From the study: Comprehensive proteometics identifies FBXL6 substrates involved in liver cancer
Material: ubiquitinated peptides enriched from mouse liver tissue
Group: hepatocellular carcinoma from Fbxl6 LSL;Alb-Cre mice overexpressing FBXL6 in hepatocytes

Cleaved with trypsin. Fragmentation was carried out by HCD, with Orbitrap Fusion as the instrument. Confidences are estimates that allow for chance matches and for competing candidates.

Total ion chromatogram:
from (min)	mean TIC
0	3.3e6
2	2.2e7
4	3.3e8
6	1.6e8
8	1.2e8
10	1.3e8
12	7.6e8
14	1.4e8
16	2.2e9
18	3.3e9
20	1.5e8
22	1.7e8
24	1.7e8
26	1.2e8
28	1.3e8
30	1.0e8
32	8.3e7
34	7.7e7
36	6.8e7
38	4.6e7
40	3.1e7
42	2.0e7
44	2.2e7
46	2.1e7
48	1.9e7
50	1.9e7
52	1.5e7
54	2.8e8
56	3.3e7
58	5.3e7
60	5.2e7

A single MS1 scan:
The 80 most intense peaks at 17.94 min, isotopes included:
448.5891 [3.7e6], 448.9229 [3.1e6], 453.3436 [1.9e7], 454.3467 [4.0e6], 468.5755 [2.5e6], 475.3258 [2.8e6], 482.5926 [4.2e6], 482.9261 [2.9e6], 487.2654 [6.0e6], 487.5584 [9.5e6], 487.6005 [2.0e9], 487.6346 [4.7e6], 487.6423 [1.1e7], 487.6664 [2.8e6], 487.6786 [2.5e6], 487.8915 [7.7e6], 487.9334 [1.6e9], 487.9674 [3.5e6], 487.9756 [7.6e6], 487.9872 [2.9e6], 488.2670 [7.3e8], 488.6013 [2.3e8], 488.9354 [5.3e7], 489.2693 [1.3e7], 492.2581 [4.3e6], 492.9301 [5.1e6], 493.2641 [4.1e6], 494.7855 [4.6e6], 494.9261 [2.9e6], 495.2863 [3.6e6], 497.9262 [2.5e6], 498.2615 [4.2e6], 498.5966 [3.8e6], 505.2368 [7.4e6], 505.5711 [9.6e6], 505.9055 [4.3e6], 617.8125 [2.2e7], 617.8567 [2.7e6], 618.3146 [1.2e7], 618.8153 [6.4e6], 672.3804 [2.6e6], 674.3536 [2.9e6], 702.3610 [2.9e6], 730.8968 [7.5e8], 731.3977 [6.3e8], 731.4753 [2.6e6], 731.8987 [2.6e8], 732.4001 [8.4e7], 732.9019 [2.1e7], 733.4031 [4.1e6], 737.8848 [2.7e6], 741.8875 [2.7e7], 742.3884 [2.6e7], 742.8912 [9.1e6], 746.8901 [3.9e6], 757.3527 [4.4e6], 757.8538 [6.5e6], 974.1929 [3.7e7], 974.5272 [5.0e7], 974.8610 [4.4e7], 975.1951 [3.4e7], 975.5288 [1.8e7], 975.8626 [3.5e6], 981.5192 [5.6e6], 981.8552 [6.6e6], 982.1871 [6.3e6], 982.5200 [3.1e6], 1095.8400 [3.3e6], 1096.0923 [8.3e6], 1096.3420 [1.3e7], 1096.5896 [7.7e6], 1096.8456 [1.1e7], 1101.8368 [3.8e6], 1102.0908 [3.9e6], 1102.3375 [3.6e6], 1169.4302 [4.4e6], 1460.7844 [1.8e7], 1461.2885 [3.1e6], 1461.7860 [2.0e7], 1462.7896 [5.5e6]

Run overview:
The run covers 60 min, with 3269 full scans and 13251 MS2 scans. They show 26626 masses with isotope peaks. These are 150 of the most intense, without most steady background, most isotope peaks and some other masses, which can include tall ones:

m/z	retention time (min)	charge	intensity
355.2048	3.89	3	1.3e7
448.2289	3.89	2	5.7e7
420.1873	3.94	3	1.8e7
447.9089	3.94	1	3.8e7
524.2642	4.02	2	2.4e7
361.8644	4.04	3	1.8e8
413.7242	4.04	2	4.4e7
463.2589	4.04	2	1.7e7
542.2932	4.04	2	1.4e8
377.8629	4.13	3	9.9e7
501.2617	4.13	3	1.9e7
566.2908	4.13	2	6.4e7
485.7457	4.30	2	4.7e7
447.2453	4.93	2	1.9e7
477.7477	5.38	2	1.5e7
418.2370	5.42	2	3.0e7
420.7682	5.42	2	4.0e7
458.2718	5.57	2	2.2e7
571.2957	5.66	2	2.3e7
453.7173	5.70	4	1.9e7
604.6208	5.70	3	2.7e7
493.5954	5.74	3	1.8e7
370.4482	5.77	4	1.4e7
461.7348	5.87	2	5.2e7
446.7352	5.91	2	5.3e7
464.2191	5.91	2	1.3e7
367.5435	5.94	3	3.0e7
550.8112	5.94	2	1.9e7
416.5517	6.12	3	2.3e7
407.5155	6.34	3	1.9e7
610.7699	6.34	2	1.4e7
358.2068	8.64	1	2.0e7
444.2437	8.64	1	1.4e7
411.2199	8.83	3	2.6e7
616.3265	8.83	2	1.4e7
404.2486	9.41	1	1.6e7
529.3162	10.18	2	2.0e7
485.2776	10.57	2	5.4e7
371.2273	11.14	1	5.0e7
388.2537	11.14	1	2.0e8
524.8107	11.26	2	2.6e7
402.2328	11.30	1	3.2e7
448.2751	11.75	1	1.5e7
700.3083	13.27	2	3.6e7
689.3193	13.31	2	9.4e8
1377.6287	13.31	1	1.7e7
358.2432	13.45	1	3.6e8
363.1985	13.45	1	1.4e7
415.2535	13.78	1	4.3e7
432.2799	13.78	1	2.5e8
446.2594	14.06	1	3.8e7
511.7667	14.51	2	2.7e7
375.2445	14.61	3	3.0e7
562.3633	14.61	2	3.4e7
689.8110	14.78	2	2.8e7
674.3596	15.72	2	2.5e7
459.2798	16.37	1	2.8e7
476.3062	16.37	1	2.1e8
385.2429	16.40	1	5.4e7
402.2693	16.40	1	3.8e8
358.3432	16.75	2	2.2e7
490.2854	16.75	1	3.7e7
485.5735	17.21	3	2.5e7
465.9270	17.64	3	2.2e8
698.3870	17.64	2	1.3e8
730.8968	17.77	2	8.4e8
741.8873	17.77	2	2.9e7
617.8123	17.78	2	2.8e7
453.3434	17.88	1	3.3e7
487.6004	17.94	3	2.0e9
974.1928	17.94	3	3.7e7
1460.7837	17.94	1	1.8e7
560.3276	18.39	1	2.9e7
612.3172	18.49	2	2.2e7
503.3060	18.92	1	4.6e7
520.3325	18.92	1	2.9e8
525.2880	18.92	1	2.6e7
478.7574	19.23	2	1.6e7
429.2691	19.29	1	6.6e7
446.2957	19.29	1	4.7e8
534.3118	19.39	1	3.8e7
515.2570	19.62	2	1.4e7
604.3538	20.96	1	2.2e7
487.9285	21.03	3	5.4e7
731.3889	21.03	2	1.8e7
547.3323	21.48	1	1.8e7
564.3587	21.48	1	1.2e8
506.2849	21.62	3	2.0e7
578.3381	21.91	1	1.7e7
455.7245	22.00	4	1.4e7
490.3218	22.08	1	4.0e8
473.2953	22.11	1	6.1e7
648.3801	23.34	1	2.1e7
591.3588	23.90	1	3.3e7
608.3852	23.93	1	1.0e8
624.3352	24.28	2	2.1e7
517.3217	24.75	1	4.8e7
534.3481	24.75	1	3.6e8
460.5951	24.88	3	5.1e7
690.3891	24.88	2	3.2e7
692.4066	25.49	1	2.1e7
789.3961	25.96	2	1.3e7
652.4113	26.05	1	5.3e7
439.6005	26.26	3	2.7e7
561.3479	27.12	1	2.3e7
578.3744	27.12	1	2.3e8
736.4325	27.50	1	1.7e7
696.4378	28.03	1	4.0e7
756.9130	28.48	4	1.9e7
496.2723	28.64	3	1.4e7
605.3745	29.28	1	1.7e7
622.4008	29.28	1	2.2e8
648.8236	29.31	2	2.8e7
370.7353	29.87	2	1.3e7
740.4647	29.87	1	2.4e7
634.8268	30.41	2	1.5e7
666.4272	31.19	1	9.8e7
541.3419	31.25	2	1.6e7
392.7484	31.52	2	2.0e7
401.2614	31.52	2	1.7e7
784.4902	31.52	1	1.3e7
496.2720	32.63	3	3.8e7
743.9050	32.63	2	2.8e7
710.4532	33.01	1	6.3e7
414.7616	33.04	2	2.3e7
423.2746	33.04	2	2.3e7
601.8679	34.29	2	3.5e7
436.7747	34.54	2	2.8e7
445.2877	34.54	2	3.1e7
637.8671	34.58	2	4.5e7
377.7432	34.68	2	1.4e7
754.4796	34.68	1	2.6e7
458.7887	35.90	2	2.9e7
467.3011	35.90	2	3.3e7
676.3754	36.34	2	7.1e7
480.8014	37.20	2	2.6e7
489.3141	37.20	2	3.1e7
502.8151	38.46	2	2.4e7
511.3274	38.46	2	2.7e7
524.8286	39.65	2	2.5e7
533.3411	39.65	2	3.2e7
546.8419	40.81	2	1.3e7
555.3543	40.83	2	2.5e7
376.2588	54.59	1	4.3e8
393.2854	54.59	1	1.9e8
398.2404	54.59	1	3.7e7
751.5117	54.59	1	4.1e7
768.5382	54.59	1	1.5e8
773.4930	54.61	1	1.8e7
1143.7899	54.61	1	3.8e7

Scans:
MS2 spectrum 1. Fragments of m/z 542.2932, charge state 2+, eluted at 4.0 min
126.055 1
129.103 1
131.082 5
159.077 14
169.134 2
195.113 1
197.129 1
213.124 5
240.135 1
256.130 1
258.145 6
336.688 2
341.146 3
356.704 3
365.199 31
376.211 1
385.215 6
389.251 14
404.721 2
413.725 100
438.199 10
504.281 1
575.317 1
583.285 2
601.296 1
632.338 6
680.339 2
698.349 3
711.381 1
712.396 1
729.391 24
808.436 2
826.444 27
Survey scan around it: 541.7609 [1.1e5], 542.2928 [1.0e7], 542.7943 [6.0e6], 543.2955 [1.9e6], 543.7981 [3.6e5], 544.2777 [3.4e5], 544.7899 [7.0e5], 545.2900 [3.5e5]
Hits:
- SAVPPGADK(+114.04)K (confidence 98%)
Source protein: Small ribosomal subunit protein eS10 (Rps10, P63325)
Matched peaks:
129.103 → y1-18
131.082 → a2
159.077 → b2
169.134 → int(VP-28)
195.113 → int(PP)
197.129 → int(VP)
240.135 → b3-18
258.145 → b3
341.146 → int(PGAD)
365.199 → y6^2
389.251 → y2
404.721 → y7-18^2
413.725 → y7^2
438.199 → int(PPGAD)
504.281 → y3
575.317 → y4
583.285 → int(PGADK(+114.04))
632.338 → y5
680.339 → int(PPGADK(+114.04))
711.381 → y6-18
729.391 → y6
808.436 → y7-18
826.444 → y7

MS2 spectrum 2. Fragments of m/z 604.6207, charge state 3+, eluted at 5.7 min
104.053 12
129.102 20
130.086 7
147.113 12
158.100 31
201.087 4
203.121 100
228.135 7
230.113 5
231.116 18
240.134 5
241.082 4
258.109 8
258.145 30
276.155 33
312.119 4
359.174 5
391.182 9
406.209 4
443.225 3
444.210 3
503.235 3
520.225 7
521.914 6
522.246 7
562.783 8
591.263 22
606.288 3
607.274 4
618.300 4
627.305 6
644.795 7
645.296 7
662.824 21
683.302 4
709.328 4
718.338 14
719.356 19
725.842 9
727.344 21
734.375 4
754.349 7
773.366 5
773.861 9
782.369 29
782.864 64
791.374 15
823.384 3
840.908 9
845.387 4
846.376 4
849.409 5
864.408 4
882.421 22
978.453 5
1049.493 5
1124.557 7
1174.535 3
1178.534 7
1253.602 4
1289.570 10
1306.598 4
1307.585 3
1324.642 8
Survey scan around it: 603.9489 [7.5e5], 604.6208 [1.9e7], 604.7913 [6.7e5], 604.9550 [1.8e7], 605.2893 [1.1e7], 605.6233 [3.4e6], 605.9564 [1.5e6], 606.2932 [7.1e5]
Hits:
- MVQEAEK(+114.04)YKAEDEK (confidence 99%)
Source protein: Heat shock cognate 71 kDa protein (Hspa8, P63017)
Matched peaks:
104.053 → immonium M
129.102 → y1-18
130.086 → y1-17
147.113 → y1
201.087 → int(EA)
203.121 → a2
228.135 → int(VQ)
230.113 → int(QE-28)
231.116 → b2
258.109 → int(QE)
258.145 → y2-18
276.155 → y2
359.174 → b3
391.182 → y3
406.209 → int(K(+114.04)Y)
443.225 → int(AEK(+114.04))
444.210 → int(KAED)
520.225 → y4
562.783 → y8^2
591.263 → y5
606.288 → int(AEK(+114.04)Y)
618.300 → y9-18^2
627.305 → y9^2
662.824 → y10^2
718.338 → y11-18^2
719.356 → y6
727.344 → y11^2
782.369 → y12-18^2
782.864 → y12-17^2
791.374 → y12^2
840.908 → y13^2
864.408 → y7-18
882.421 → y7
1124.557 → y8
1253.602 → y9
1324.642 → y10

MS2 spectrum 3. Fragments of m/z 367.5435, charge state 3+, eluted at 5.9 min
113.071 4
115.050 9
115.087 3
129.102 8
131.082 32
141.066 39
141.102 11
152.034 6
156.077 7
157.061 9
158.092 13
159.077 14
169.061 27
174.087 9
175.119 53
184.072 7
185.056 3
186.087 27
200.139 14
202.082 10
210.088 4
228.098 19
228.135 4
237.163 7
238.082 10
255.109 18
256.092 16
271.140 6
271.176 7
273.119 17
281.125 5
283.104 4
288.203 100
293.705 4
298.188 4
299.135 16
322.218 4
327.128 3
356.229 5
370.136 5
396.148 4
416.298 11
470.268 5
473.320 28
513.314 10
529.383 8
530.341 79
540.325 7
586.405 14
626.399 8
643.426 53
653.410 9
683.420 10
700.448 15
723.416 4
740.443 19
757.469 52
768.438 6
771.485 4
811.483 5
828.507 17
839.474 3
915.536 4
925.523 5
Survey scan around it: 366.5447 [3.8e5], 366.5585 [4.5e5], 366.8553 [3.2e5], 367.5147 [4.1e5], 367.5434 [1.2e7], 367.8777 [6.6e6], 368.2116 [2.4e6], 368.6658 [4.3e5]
Hits:
- ANSANLK(+114.04)LR (confidence 99%)
Source protein: Glucose-6-phosphate isomerase (Gpi, P06745)
Matched peaks:
131.082 → int(SA-28)
141.066 → int(SA-18)
158.092 → a2
159.077 → int(SA)
169.061 → b2-17
174.087 → int(NS-28)
175.119 → y1
184.072 → int(NS-18)
186.087 → b2
200.139 → int(NL-28)
202.082 → int(NS)
228.135 → int(NL)
255.109 → b3-18
256.092 → b3-17
271.176 → y2-17
273.119 → b3
288.203 → y2
322.218 → y4^2
327.128 → b4-17
356.229 → int(LK(+114.04))
513.314 → y3-17
530.341 → y3
626.399 → y4-17
643.426 → y4
740.443 → y5-17
757.469 → y5
811.483 → y6-17
828.507 → y6
915.536 → y7

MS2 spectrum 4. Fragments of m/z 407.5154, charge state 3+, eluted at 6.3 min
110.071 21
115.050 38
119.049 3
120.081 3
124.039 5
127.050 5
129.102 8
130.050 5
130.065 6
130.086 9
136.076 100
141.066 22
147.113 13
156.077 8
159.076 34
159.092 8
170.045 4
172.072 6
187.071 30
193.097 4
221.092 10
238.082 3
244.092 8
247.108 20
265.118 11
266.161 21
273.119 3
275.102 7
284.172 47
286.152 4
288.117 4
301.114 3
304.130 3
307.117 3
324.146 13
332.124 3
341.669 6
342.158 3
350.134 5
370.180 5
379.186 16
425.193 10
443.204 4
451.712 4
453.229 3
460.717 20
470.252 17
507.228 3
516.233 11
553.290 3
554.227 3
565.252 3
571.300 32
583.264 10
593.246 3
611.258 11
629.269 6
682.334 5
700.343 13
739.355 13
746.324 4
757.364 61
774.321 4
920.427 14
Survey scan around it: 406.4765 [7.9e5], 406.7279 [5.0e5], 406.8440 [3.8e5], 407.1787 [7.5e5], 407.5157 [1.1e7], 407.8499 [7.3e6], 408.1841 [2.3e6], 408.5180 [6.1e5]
Hits:
- GGGEYGETWHK (confidence 99%)
Source protein: Prolyl endopeptidase (Prep, Q9QUR6)
Matched peaks:
110.071 → immonium H
115.050 → b2
129.102 → y1-18
130.086 → y1-17
136.076 → immonium Y
147.113 → y1
159.076 → int(GE-28)
159.092 → immonium W
172.072 → b3
187.071 → int(GE)
193.097 → int(YG-28)
221.092 → int(YG)
244.092 → int(GGE)
266.161 → y2-18
273.119 → a4
284.172 → y2
286.152 → y4^2
288.117 → int(GET)
301.114 → b4
324.146 → int(WH)
332.124 → int(GEY-18)
341.669 → y5-18^2
342.158 → y5-17^2
350.134 → int(GEY)
370.180 → y6-18^2
379.186 → y6^2
425.193 → int(TWH)
451.712 → y7-18^2
453.229 → y3-17
460.717 → y7^2
470.252 → y3
516.233 → y8-18^2
553.290 → y4-18
571.300 → y4
682.334 → y5-18
700.343 → y5
739.355 → y6-18
757.364 → y6
920.427 → y7

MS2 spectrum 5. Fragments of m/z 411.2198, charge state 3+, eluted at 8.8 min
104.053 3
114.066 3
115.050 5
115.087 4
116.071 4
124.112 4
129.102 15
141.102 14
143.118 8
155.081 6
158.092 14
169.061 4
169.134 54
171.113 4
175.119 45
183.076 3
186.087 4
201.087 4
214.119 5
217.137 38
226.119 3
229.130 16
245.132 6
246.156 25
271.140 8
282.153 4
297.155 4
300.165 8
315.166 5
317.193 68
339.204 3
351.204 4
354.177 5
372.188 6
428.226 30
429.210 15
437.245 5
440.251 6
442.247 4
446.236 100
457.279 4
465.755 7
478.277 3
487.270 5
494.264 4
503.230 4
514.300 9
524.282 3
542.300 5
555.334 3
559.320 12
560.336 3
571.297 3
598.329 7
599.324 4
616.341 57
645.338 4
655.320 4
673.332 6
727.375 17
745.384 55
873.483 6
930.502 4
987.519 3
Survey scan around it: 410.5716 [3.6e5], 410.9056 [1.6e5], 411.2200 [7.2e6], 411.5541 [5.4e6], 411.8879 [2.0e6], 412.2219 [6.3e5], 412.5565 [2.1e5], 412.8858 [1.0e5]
Hits:
- LMK(+114.04)EGLEAAR (confidence 99%)
Source protein: Betaine--homocysteine S-methyltransferase 1 (Bhmt, O35490)
Matched peaks:
104.053 → immonium M
143.118 → int(GL-28)
158.092 → y1-17
171.113 → int(GL)
175.119 → y1
183.076 → int(EA-18)
201.087 → int(EA)
217.137 → a2
229.130 → y2-17
245.132 → b2
246.156 → y2
300.165 → y3-17
317.193 → y3
354.177 → int(K(+114.04)E-18)
372.188 → int(K(+114.04)E)
428.226 → y4-18
429.210 → y4-17
446.236 → y4
487.270 → b3
494.264 → y8^2
503.230 → int(MK(+114.04)E)
559.320 → y5
598.329 → y6-18
616.341 → y6
645.338 → a5
655.320 → b5-18
673.332 → b5
727.375 → y7-18
745.384 → y7
987.519 → y8

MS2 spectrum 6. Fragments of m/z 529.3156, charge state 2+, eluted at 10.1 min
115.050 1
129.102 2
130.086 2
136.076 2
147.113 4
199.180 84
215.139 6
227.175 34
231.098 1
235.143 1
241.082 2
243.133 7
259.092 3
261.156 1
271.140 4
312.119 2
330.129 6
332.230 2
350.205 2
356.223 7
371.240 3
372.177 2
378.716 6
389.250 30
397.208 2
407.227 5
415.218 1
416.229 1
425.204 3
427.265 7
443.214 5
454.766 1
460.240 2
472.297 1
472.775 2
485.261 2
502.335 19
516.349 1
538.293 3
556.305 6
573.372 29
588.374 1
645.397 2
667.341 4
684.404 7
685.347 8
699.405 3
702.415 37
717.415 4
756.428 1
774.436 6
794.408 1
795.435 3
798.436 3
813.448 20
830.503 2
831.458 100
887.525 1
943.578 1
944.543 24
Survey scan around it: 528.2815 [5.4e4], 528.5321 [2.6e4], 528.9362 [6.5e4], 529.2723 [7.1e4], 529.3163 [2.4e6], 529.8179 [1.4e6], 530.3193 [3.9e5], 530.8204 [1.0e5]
Hits:
- LLEEALK(+114.04)K (confidence 99%)
Source protein: Lipolysis-stimulated lipoprotein receptor (Lsr, Q99KG5)
Matched peaks:
129.102 → y1-18
130.086 → y1-17
147.113 → y1
199.180 → a2
215.139 → int(LE-28)
227.175 → b2
231.098 → int(EE-28)
241.082 → int(EE-18)
243.133 → int(LE)
259.092 → int(EE)
312.119 → int(EEA-18)
330.129 → int(EEA)
371.240 → y2-18
372.177 → int(LEE)
389.250 → y2
407.227 → y6-18^2
416.229 → y6^2
427.265 → int(ALK(+114.04))
443.214 → int(LEEA)
472.775 → y7^2
485.261 → b4
502.335 → y3
538.293 → b5-18
573.372 → y4
684.404 → y5-18
702.415 → y5
813.448 → y6-18
831.458 → y6
944.543 → y7

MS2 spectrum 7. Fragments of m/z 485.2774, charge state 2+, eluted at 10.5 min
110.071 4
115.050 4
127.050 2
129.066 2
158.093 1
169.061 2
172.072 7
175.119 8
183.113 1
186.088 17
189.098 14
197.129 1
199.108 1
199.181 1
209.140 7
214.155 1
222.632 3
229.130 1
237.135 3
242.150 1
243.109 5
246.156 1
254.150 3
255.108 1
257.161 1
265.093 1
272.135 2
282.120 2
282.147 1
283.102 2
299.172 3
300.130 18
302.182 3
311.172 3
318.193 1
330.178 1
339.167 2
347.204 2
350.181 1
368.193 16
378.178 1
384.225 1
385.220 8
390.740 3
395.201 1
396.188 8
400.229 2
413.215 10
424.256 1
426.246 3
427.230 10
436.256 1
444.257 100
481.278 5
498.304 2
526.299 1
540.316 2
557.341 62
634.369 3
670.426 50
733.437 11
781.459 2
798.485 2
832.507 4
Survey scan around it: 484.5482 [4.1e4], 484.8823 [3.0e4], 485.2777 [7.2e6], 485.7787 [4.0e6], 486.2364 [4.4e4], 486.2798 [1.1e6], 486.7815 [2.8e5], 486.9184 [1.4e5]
Hits:
- GGGQIIPTAR (confidence 99%)
Source protein: Elongation factor 2 (Eef2, P58252) (or a close relative)
Matched peaks:
115.050 → b2
158.093 → y1-17
172.072 → b3
175.119 → y1
186.088 → int(GQ)
199.108 → int(PT)
214.155 → int(QI-28)
229.130 → y2-17
242.150 → int(QI)
243.109 → int(GGQ)
246.156 → y2
272.135 → a4
282.120 → b4-18
283.102 → b4-17
299.172 → int(GQI)
300.130 → b4
330.178 → y3-17
347.204 → y3
385.220 → a5
390.740 → y7-18^2
395.201 → b5-18
396.188 → b5-17
413.215 → b5
426.246 → y4-18
427.230 → y4-17
444.257 → y4
498.304 → a6
526.299 → b6
540.316 → y5-17
557.341 → y5
670.426 → y6
781.459 → y7-17
798.485 → y7

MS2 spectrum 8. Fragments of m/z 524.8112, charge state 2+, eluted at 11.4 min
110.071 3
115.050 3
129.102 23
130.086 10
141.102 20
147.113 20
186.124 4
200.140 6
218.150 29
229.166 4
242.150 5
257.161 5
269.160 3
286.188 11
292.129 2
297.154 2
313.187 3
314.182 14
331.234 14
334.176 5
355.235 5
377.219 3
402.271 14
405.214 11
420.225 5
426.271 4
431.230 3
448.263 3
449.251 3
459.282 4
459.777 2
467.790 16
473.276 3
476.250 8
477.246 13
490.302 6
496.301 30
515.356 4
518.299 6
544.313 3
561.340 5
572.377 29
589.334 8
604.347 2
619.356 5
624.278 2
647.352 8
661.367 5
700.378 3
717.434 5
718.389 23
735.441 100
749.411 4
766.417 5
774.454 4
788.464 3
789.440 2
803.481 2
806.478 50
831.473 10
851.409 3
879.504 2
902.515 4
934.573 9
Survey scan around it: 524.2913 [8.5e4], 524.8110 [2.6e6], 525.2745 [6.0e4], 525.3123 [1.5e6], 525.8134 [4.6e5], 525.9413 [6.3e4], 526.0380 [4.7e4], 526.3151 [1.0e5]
Hits:
- K(+114.04)AYGLALAK (confidence 99%)
Source protein: Transketolase (Tkt, P40142)
Matched peaks:
129.102 → y1-18
130.086 → y1-17
147.113 → y1
200.140 → y2-18
218.150 → y2
242.150 → int(GLA)
286.188 → a2
292.129 → int(AYG)
297.154 → b2-17
314.182 → b2
331.234 → y3
334.176 → int(YGL)
355.235 → int(GLAL)
402.271 → y4
405.214 → int(AYGL)
449.251 → a3
477.246 → b3
515.356 → y5
572.377 → y6
619.356 → a5
647.352 → b5
700.378 → b6-18
718.389 → b6
735.441 → y7
803.481 → a7
806.478 → y8
831.473 → b7
902.515 → b8

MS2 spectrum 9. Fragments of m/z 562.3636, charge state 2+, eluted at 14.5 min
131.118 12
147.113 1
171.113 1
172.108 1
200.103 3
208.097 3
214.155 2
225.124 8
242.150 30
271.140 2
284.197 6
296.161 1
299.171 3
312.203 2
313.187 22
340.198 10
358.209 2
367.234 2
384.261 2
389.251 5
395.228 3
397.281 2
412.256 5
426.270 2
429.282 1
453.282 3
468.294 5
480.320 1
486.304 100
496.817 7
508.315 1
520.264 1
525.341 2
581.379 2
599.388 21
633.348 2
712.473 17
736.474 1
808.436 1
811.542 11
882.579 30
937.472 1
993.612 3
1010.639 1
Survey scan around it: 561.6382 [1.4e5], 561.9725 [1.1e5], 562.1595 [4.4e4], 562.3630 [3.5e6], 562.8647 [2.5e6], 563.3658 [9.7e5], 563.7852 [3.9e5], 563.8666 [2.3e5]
Hits:
- IQAVLLPK(+114.04)K (confidence 98%)
Source protein: Histone H2A type 1-F (Hist1h2af, Q8CGP5) (or a close relative)
Matched peaks:
147.113 → y1
171.113 → int(AV)
172.108 → int(QA-28)
200.103 → int(QA)
214.155 → a2
225.124 → b2-17
242.150 → b2
284.197 → int(AVL)
296.161 → b3-17
299.171 → int(QAV)
312.203 → int(PK(+114.04)-28)
313.187 → b3
340.198 → int(PK(+114.04))
384.261 → a4
389.251 → y2
395.228 → b4-17
397.281 → int(AVLL)
412.256 → b4
453.282 → int(LPK(+114.04))
468.294 → y3-18
486.304 → y3
508.315 → b5-17
525.341 → b5
581.379 → y4-18
599.388 → y4
712.473 → y5
811.542 → y6
882.579 → y7
993.612 → y8-17
1010.639 → y8

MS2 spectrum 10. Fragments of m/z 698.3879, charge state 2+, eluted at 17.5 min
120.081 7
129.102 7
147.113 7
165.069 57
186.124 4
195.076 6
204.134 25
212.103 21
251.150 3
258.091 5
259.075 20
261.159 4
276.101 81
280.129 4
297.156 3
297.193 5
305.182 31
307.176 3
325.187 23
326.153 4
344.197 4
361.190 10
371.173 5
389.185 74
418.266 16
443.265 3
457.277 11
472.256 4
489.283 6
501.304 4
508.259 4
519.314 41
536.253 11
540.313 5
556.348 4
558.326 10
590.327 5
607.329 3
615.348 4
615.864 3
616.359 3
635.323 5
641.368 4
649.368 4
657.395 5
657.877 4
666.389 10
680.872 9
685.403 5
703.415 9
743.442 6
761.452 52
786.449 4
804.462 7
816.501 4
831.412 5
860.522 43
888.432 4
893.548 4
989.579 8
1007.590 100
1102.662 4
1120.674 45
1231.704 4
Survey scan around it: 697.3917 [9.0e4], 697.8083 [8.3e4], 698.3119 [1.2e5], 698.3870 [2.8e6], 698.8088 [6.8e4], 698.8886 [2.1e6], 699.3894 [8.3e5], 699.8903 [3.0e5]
Hits:
- M(+15.99)QIFVK(+114.04)TLTGK (confidence 99%)
Source protein: Ubiquitin-ribosomal protein eS31 fusion protein (Rps27a, P62983) (or a close relative)
Matched peaks:
120.081 → immonium F
129.102 → y1-18
147.113 → y1
186.124 → y2-18
204.134 → y2
212.103 → b2-64
258.091 → b2-18
259.075 → b2-17
261.159 → int(IF)
276.101 → b2
305.182 → y3
325.187 → b3-64
361.190 → a3
371.173 → b3-18
389.185 → b3
418.266 → y4
443.265 → int(VK(+114.04)T)
457.277 → int(K(+114.04)TL)
472.256 → b4-64
489.283 → int(FVK(+114.04))
501.304 → y5-18
508.259 → a4
519.314 → y5
536.253 → b4
556.348 → int(VK(+114.04)TL)
558.326 → int(K(+114.04)TLT)
590.327 → int(FVK(+114.04)T)
607.329 → a5
615.864 → y10-18^2
616.359 → y10-17^2
635.323 → b5
666.389 → prec-64^2
743.442 → y6-18
761.452 → y6
860.522 → y7
989.579 → y8-18
1007.590 → y8
1102.662 → y9-18
1120.674 → y9
1231.704 → y10-17

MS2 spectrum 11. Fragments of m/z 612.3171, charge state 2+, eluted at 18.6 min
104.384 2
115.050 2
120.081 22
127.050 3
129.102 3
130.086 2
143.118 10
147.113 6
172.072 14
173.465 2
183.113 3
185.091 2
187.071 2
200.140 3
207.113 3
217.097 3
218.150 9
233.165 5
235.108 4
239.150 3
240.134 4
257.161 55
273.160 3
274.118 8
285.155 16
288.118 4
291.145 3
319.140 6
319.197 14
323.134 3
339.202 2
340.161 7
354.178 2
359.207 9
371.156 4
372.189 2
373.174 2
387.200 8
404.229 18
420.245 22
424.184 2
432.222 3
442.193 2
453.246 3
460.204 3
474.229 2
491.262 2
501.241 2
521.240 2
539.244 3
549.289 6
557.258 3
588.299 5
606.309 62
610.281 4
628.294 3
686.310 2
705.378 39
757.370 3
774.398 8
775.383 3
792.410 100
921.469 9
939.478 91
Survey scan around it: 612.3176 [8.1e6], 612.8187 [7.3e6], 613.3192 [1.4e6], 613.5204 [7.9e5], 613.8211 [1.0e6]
Hits:
- GGGLFSVGETTAK (confidence 99%)
Source protein: Mitochondrial inner membrane m-AAA protease component AFG3L1 (Afg3l1, Q920A7)
Matched peaks:
115.050 → b2
120.081 → immonium F
129.102 → y1-18
130.086 → y1-17
147.113 → y1
172.072 → b3
187.071 → int(GE)
200.140 → y2-18
207.113 → int(FS-28)
217.097 → int(FS-18)
218.150 → y2
235.108 → int(FS)
257.161 → a4
285.155 → b4
288.118 → int(GET)
319.197 → y3
373.174 → int(SVGE)
404.229 → a5
420.245 → y4
432.222 → b5
501.241 → b6-18
549.289 → y5
588.299 → y6-18
606.309 → y6
705.378 → y7
774.398 → y8-18
775.383 → y8-17
792.410 → y8
921.469 → y9-18
939.478 → y9

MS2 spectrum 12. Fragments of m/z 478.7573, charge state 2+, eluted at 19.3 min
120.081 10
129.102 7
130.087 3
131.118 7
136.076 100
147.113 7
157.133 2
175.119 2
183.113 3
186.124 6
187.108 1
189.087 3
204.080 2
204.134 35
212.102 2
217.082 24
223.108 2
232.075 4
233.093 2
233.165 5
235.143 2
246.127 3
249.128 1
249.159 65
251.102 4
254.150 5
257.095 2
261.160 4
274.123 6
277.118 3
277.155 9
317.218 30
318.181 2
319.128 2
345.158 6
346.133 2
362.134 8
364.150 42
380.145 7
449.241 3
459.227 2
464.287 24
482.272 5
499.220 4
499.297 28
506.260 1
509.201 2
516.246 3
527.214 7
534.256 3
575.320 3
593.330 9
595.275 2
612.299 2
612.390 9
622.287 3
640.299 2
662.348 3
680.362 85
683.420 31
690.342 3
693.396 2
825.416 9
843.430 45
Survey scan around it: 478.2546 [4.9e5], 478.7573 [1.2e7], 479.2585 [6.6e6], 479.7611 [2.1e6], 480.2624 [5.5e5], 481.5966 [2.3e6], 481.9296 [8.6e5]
Hits:
- LYSEFLGK (confidence 99%)
Source protein: Glutathione S-transferase Mu 1 (Gstm1, P10649) (or a close relative)
Matched peaks:
120.081 → immonium F
129.102 → y1-18
130.087 → y1-17
136.076 → immonium Y
147.113 → y1
186.124 → y2-18
187.108 → y2-17
189.087 → int(SE-28)
204.134 → y2
217.082 → int(SE)
223.108 → int(YS-28)
233.093 → int(YS-18)
233.165 → int(FL-28)
249.159 → a2
251.102 → int(YS)
261.160 → int(FL)
277.118 → int(EF)
277.155 → b2
317.218 → y3
318.181 → int(FLG)
362.134 → int(YSE-18)
364.150 → int(SEF)
380.145 → int(YSE)
464.287 → y4
527.214 → int(YSEF)
575.320 → y5-18
593.330 → y5
612.299 → a5
622.287 → b5-18
640.299 → b5
662.348 → y6-18
680.362 → y6
825.416 → y7-18
843.430 → y7

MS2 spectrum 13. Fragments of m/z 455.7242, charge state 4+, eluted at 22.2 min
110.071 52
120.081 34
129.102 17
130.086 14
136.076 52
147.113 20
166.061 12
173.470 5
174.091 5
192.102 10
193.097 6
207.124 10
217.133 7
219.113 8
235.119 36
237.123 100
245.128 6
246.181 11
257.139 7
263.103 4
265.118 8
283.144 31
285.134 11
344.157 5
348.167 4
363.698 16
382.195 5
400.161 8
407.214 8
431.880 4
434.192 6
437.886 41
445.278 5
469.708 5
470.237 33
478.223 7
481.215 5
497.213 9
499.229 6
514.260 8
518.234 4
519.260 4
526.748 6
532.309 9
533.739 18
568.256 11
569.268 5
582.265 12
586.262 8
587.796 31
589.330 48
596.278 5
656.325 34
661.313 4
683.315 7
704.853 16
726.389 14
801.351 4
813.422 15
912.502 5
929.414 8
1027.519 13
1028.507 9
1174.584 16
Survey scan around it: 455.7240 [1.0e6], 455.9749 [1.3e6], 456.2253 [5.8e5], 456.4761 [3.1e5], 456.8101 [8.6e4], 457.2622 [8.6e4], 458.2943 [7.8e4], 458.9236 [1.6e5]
Hits:
- TYFPHFDVSHGSAQVK (confidence 99%)
Source protein: Hemoglobin subunit alpha (Hba, P01942) (or a close relative)
Matched peaks:
110.071 → immonium H
120.081 → immonium F
129.102 → y1-18
130.086 → y1-17
136.076 → immonium Y
147.113 → y1
207.124 → int(PH-28)
217.133 → int(FP-28)
235.119 → int(PH)
237.123 → a2
245.128 → int(FP)
246.181 → y2
257.139 → int(HF-28)
263.103 → int(FD)
265.118 → b2
285.134 → int(HF)
344.157 → int(GSAQ)
363.698 → y7^2
400.161 → int(HFD)
407.214 → y8^2
437.886 → y12^3
445.278 → y4
470.237 → y13^3
497.213 → int(PHFD)
499.229 → int(HFDV)
514.260 → y10^2
519.260 → y14^3
532.309 → y5
587.796 → y11^2
589.330 → y6
596.278 → int(PHFDV)
656.325 → y12^2
683.315 → int(PHFDVS)
704.853 → y13^2
726.389 → y7
813.422 → y8
1027.519 → y10
1174.584 → y11

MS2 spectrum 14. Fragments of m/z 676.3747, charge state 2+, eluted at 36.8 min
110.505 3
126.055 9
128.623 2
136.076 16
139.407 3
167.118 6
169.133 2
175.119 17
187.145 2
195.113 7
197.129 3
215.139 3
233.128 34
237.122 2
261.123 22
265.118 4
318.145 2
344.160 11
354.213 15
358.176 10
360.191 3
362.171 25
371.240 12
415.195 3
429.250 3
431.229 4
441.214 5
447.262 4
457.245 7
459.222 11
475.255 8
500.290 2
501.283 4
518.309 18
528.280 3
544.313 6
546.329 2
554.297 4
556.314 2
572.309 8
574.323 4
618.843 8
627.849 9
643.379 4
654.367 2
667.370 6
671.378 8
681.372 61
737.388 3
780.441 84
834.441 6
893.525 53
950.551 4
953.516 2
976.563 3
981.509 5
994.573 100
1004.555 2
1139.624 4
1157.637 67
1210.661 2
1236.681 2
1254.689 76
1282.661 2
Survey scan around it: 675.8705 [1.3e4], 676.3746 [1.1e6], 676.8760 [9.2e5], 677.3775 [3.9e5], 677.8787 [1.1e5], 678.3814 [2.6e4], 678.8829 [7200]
Hits:
- PPYTIVYFPVR (confidence 99%)
Source protein: Glutathione S-transferase P 1 (Gstp1, P19157)
Matched peaks:
136.076 → immonium Y
167.118 → a2
169.133 → int(PV-28)
175.119 → y1
187.145 → int(TI-28)
195.113 → b2
197.129 → int(PV)
215.139 → int(TI)
233.128 → int(PY-28)
237.122 → int(YT-28)
261.123 → int(PY)
265.118 → int(YT)
344.160 → int(PYT-18)
354.213 → y3-17
358.176 → b3
362.171 → int(PYT)
371.240 → y3
431.229 → a4
441.214 → b4-18
447.262 → y7^2
459.222 → b4
475.255 → int(PYTI)
501.283 → y4-17
518.309 → y4
544.313 → a5
554.297 → b5-18
572.309 → b5
574.323 → int(PYTIV)
618.843 → y10-18^2
627.849 → y10^2
643.379 → a6
667.370 → prec-18^2
671.378 → b6
681.372 → y5
737.388 → int(PYTIVY)
780.441 → y6
834.441 → b7
893.525 → y7
953.516 → a8
976.563 → y8-18
981.509 → b8
994.573 → y8
1139.624 → y9-18
1157.637 → y9
1236.681 → y10-18
1254.689 → y10

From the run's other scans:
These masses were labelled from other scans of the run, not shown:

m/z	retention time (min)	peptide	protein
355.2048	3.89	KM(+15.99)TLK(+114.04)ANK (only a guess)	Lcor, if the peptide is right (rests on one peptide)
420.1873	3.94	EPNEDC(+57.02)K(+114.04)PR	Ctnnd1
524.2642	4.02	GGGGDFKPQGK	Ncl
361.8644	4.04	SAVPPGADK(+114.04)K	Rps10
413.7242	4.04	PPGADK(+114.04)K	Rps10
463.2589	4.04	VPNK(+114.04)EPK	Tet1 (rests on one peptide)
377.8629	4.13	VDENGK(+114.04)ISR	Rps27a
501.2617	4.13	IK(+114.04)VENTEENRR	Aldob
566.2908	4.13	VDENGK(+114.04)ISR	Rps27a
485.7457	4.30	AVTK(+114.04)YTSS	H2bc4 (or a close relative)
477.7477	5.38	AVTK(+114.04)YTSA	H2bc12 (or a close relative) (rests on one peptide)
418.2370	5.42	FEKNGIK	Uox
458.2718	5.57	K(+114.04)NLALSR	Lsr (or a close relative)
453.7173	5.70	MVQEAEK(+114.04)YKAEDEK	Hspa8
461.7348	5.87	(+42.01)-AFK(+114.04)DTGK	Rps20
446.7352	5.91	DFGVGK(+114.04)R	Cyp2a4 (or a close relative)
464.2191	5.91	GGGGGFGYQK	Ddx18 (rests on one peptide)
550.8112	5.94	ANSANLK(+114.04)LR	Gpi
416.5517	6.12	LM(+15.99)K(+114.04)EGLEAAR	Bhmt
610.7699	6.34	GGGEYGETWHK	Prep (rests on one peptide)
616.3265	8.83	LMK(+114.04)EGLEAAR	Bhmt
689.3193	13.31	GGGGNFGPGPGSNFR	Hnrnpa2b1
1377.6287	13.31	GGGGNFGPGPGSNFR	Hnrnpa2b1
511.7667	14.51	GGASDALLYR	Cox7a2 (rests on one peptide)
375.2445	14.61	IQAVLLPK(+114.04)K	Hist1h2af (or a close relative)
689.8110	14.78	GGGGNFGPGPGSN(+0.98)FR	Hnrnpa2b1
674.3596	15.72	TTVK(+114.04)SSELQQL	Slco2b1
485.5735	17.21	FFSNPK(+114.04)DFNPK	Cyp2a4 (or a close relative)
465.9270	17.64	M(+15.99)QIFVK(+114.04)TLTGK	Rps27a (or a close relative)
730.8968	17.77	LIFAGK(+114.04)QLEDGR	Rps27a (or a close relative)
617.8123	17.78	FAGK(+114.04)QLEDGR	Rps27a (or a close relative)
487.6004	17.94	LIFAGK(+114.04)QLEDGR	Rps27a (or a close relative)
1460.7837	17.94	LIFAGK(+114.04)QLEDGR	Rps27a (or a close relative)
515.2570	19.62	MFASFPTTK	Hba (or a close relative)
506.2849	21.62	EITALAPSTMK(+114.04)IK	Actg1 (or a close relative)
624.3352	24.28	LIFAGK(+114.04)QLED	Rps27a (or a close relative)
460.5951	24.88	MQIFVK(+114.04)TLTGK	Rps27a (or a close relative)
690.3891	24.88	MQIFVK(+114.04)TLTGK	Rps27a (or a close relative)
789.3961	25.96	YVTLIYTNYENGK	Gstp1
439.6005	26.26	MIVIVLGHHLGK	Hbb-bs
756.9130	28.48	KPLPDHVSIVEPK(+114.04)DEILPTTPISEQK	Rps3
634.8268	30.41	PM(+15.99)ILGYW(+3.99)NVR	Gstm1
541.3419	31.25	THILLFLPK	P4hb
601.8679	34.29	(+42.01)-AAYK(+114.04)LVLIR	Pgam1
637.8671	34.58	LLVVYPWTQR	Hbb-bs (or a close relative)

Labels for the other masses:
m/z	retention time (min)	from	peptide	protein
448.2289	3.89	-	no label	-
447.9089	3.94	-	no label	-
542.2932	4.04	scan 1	SAVPPGADK(+114.04)K	Rps10
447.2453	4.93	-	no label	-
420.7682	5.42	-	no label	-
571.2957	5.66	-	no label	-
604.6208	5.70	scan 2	MVQEAEK(+114.04)YKAEDEK	Hspa8
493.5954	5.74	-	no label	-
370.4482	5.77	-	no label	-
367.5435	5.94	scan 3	ANSANLK(+114.04)LR	Gpi
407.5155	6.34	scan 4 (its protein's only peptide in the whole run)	GGGEYGETWHK	Prep (rests on one peptide)
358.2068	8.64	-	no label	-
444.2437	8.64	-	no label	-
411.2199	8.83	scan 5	LMK(+114.04)EGLEAAR	Bhmt
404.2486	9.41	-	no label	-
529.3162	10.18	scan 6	LLEEALK(+114.04)K	Lsr
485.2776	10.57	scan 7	GGGQIIPTAR	Eef2 (or a close relative)
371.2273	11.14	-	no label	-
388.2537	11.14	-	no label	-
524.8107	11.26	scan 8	K(+114.04)AYGLALAK	Tkt
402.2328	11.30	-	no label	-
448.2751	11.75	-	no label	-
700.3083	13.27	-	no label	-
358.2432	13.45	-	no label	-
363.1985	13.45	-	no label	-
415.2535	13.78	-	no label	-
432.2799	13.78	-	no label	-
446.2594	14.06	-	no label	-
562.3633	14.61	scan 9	IQAVLLPK(+114.04)K	Hist1h2af (or a close relative)
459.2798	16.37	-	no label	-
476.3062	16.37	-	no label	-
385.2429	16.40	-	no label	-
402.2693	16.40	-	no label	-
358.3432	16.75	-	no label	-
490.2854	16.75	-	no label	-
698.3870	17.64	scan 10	M(+15.99)QIFVK(+114.04)TLTGK	Rps27a (or a close relative)
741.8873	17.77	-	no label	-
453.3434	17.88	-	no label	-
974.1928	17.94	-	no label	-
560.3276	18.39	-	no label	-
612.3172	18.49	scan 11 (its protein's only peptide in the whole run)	GGGLFSVGETTAK	Afg3l1 (rests on one peptide)
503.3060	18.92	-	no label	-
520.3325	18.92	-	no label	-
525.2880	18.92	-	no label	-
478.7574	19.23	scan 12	LYSEFLGK	Gstm1 (or a close relative)
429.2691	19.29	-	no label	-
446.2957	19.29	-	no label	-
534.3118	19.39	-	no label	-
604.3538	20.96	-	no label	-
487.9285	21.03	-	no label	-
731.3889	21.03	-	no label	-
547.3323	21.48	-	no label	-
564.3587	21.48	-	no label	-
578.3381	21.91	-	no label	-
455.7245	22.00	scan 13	TYFPHFDVSHGSAQVK	Hba (or a close relative)
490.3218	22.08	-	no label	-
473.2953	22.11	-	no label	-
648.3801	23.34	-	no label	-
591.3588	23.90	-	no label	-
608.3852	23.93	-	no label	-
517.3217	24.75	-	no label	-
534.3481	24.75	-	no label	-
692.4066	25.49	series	likely a PEG-type polymer or detergent, in a series 44.026 Da apart in neutral mass	-
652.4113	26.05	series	likely a PEG-type polymer or detergent, in a series 44.026 Da apart in neutral mass	-
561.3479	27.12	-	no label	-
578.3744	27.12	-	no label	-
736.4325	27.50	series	likely a PEG-type polymer or detergent, in a series 44.026 Da apart in neutral mass	-
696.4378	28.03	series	likely a PEG-type polymer or detergent, in a series 44.026 Da apart in neutral mass	-
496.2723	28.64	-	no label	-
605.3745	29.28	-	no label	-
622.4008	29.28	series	likely a PEG-type polymer or detergent, in a series 44.026 Da apart in neutral mass	-
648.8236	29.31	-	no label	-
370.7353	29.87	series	likely a PEG-type polymer or detergent, in a series 44.026 Da apart in neutral mass	-
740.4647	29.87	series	likely a PEG-type polymer or detergent, in a series 44.026 Da apart in neutral mass	-
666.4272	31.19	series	likely a PEG-type polymer or detergent, in a series 44.026 Da apart in neutral mass	-
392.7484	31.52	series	likely a PEG-type polymer or detergent, in a series 44.026 Da apart in neutral mass	-
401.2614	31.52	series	likely a PEG-type polymer or detergent, in a series 44.026 Da apart in neutral mass	-
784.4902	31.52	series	likely a PEG-type polymer or detergent, in a series 44.026 Da apart in neutral mass	-
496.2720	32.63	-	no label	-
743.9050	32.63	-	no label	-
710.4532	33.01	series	likely a PEG-type polymer or detergent, in a series 44.026 Da apart in neutral mass	-
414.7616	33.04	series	likely a PEG-type polymer or detergent, in a series 44.026 Da apart in neutral mass	-
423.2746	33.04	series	likely a PEG-type polymer or detergent, in a series 44.026 Da apart in neutral mass	-
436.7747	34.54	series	likely a PEG-type polymer or detergent, in a series 44.026 Da apart in neutral mass	-
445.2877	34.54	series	likely a PEG-type polymer or detergent, in a series 44.026 Da apart in neutral mass	-
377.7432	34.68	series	likely a PEG-type polymer or detergent, in a series 44.026 Da apart in neutral mass	-
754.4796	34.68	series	likely a PEG-type polymer or detergent, in a series 44.026 Da apart in neutral mass	-
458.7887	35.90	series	likely a PEG-type polymer or detergent, in a series 44.026 Da apart in neutral mass	-
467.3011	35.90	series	likely a PEG-type polymer or detergent, in a series 44.026 Da apart in neutral mass	-
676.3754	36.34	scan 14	PPYTIVYFPVR	Gstp1
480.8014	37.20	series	likely a PEG-type polymer or detergent, in a series 44.026 Da apart in neutral mass	-
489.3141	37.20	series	likely a PEG-type polymer or detergent, in a series 44.026 Da apart in neutral mass	-
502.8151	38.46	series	likely a PEG-type polymer or detergent, in a series 44.026 Da apart in neutral mass	-
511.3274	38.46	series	likely a PEG-type polymer or detergent, in a series 44.026 Da apart in neutral mass	-
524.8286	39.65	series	likely a PEG-type polymer or detergent, in a series 44.026 Da apart in neutral mass	-
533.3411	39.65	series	likely a PEG-type polymer or detergent, in a series 44.026 Da apart in neutral mass	-
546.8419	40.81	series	likely a PEG-type polymer or detergent, in a series 44.026 Da apart in neutral mass	-
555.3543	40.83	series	likely a PEG-type polymer or detergent, in a series 44.026 Da apart in neutral mass	-
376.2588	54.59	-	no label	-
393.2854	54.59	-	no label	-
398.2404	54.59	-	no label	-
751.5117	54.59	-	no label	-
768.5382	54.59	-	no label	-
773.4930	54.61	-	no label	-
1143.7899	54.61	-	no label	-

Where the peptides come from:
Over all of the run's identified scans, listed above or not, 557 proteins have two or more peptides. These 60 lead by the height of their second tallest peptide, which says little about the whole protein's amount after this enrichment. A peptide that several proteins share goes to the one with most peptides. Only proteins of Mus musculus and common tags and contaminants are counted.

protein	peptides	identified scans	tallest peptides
Ubiquitin-ribosomal protein eS31 fusion protein (Rps27a, P62983)	29	410	2.0e9 2.2e8 1.3e8
Small ribosomal subunit protein eS10 (Rps10, P63325)	7	15	1.8e8 4.4e7 7.9e6
Beta-globin (Hbb-bs, A8DUK4)	15	61	4.5e7 2.7e7 6.2e6
Cytochrome P450 2A4 (Cyp2a4, P15392)	32	84	5.3e7 2.5e7 6.8e6
Lipolysis-stimulated lipoprotein receptor (Lsr, Q99KG5)	3	6	2.2e7 2.0e7 0
Heat shock cognate 71 kDa protein (Hspa8, P63017)	31	53	2.7e7 1.8e7 8.6e6
Glutathione S-transferase Mu 1 (Gstm1, P10649)	29	88	2.6e7 1.6e7 1.5e7
Hemoglobin subunit alpha (Hba, P01942)	8	23	1.4e7 1.4e7 1.2e7
Glutathione S-transferase P 1 (Gstp1, P19157)	17	90	7.1e7 1.3e7 8.7e6
Glutathione S-transferase A3 (Gsta3, P30115)	15	28	1.1e7 1.0e7 3.3e6
L-lactate dehydrogenase A chain (Ldha, P06151)	10	22	1.0e7 9.8e6 6.4e5
Solute carrier organic anion transporter family member 2B1 (Slco2b1, Q8BXB6)	10	19	2.5e7 9.7e6 4.8e6
Heterogeneous nuclear ribonucleoproteins A2/B1 (Hnrnpa2b1, O88569)	9	159	9.4e8 8.0e6 2.9e6
Small ribosomal subunit protein uS9 (Rps16, P14131)	4	7	9.3e6 8.0e6 4.0e5
Histone H2A type 1-F (Hist1h2af, Q8CGP5) (or a close relative)	10	16	3.4e7 7.4e6 4.7e6
Actin, cytoplasmic 2 (Actg1, P63260) (or a close relative)	15	37	2.0e7 7.0e6 6.2e6
Histone H2B type 1-C/E/G (H2bc4, Q6ZWY9) (or a close relative)	12	23	4.7e7 6.7e6 6.6e6
Albumin (Alb, P07724)	28	40	6.8e6 6.6e6 5.2e6
Small ribosomal subunit protein uS10 (Rps20, P60867)	5	9	5.2e7 6.6e6 3.5e5
Fructose-bisphosphate aldolase B (Aldob, Q91Y97)	22	35	1.9e7 6.4e6 4.6e6
Calreticulin (Calr, P14211)	10	12	5.4e6 5.3e6 1.7e6
Moesin (Msn, P26041)	6	13	7.7e6 5.2e6 3.3e6
Peroxiredoxin-1 (Prdx1, P35700)	13	28	6.0e6 5.1e6 3.2e6
Transketolase (Tkt, P40142)	17	30	2.6e7 5.0e6 1.6e6
14-3-3 protein beta/alpha (Ywhab, Q9CQV8)	9	12	5.8e6 5.0e6 1.5e6
Monocarboxylate transporter 1 (Slc16a1, P53986)	8	15	8.3e6 4.7e6 3.5e6
Gap junction beta-1 protein (Gjb1, P28230)	6	14	5.6e6 4.5e6 4.1e6
Elongation factor 1-alpha 1 (Eef1a1, P10126)	17	25	1.0e7 4.1e6 3.5e6
Transaldolase (Taldo1, Q93092)	8	14	7.4e6 3.7e6 1.4e6
Gap junction beta-2 protein (Gjb2, Q00977)	6	11	4.5e6 3.5e6 2.1e6
Glycogen phosphorylase, liver form (Pygl, Q9ET01)	26	45	9.4e6 3.3e6 2.7e6
Sodium-coupled neutral amino acid transporter 3 (Slc38a3, Q9DCP2)	5	13	6.3e6 3.3e6 2.8e6
Glyceraldehyde-3-phosphate dehydrogenase (Gapdh, P16858)	18	33	4.1e6 3.2e6 2.0e6
Ubiquitin-conjugating enzyme E2 N (Ube2n, P61089)	4	13	7.8e6 3.2e6 2.2e6
Transmembrane protein 176B (Tmem176b, Q9R1Q6)	4	8	4.8e6 3.2e6 2.7e6
Carbonyl reductase [NADPH] 1 (Cbr1, P48758)	10	15	4.9e6 3.1e6 1.5e6
Annexin A6 (Anxa6, P14824)	9	14	4.8e6 3.1e6 2.2e6
Cytochrome P450 2D10 (Cyp2d10, P24456)	7	12	6.7e6 3.0e6 1.6e6
14-3-3 protein zeta/delta (Ywhaz, P63101)	4	11	3.2e6 3.0e6 1.1e6
10 kDa heat shock protein, mitochondrial (Hspe1, Q64433)	6	9	6.6e6 3.0e6 1.5e6
Large ribosomal subunit protein eL19 (Rpl19, P84099)	3	5	1.4e7 3.0e6 8.8e5
Carboxylesterase 1D (Ces1d, Q8VCT4)	5	10	3.0e6 2.9e6 3.8e5
Cytochrome b5 (Cyb5a, P56395)	6	8	6.9e6 2.8e6 1.2e6
ATP-binding cassette sub-family C member 3 (Abcc3, B2RX12)	11	15	4.4e6 2.7e6 2.3e6
Annexin A5 (Anxa5, P48036)	7	11	5.8e6 2.7e6 9.7e5
Nucleolin (Ncl, P09405)	5	38	2.4e7 2.6e6 6.4e5
Small ribosomal subunit protein uS3 (Rps3, P62908)	10	22	1.9e7 2.6e6 1.3e6
Glutathione S-transferase Mu 3 (Gstm3, P19639)	11	20	5.2e6 2.6e6 2.5e6
Aldehyde dehydrogenase, mitochondrial (Aldh2, P47738)	9	11	3.6e6 2.6e6 2.0e6
AP-2 complex subunit mu (Ap2m1, P84091)	4	7	4.4e6 2.6e6 3.6e5
Ubiquitin-like protein NEDD8 (Nedd8, P29595)	2	6	4.0e6 2.6e6
Alcohol dehydrogenase 1 (Adh1, P00329)	19	31	3.7e6 2.5e6 2.5e6
UTP--glucose-1-phosphate uridylyltransferase (Ugp2, Q91ZJ5)	9	11	9.4e6 2.5e6 1.1e6
6-phosphogluconate dehydrogenase, decarboxylating (Pgd, Q9DCD0)	6	8	2.7e6 2.5e6 1.1e6
Betaine--homocysteine S-methyltransferase 1 (Bhmt, O35490)	15	30	2.6e7 2.4e6 1.7e6
Clathrin heavy chain 1 (Cltc, Q68FD5)	16	25	7.8e6 2.4e6 1.3e6
Coiled-coil domain-containing protein 50 (Ccdc50, Q810U5)	8	23	9.8e6 2.4e6 1.4e6
Serotransferrin (Tf, Q921I1)	15	18	9.0e6 2.4e6 7.2e5
Alpha-enolase (Eno1, P17182)	11	17	6.5e6 2.4e6 1.6e6
Glutathione S-transferase A1 (Gsta1, P13745)	9	12	5.6e6 2.4e6 2.1e6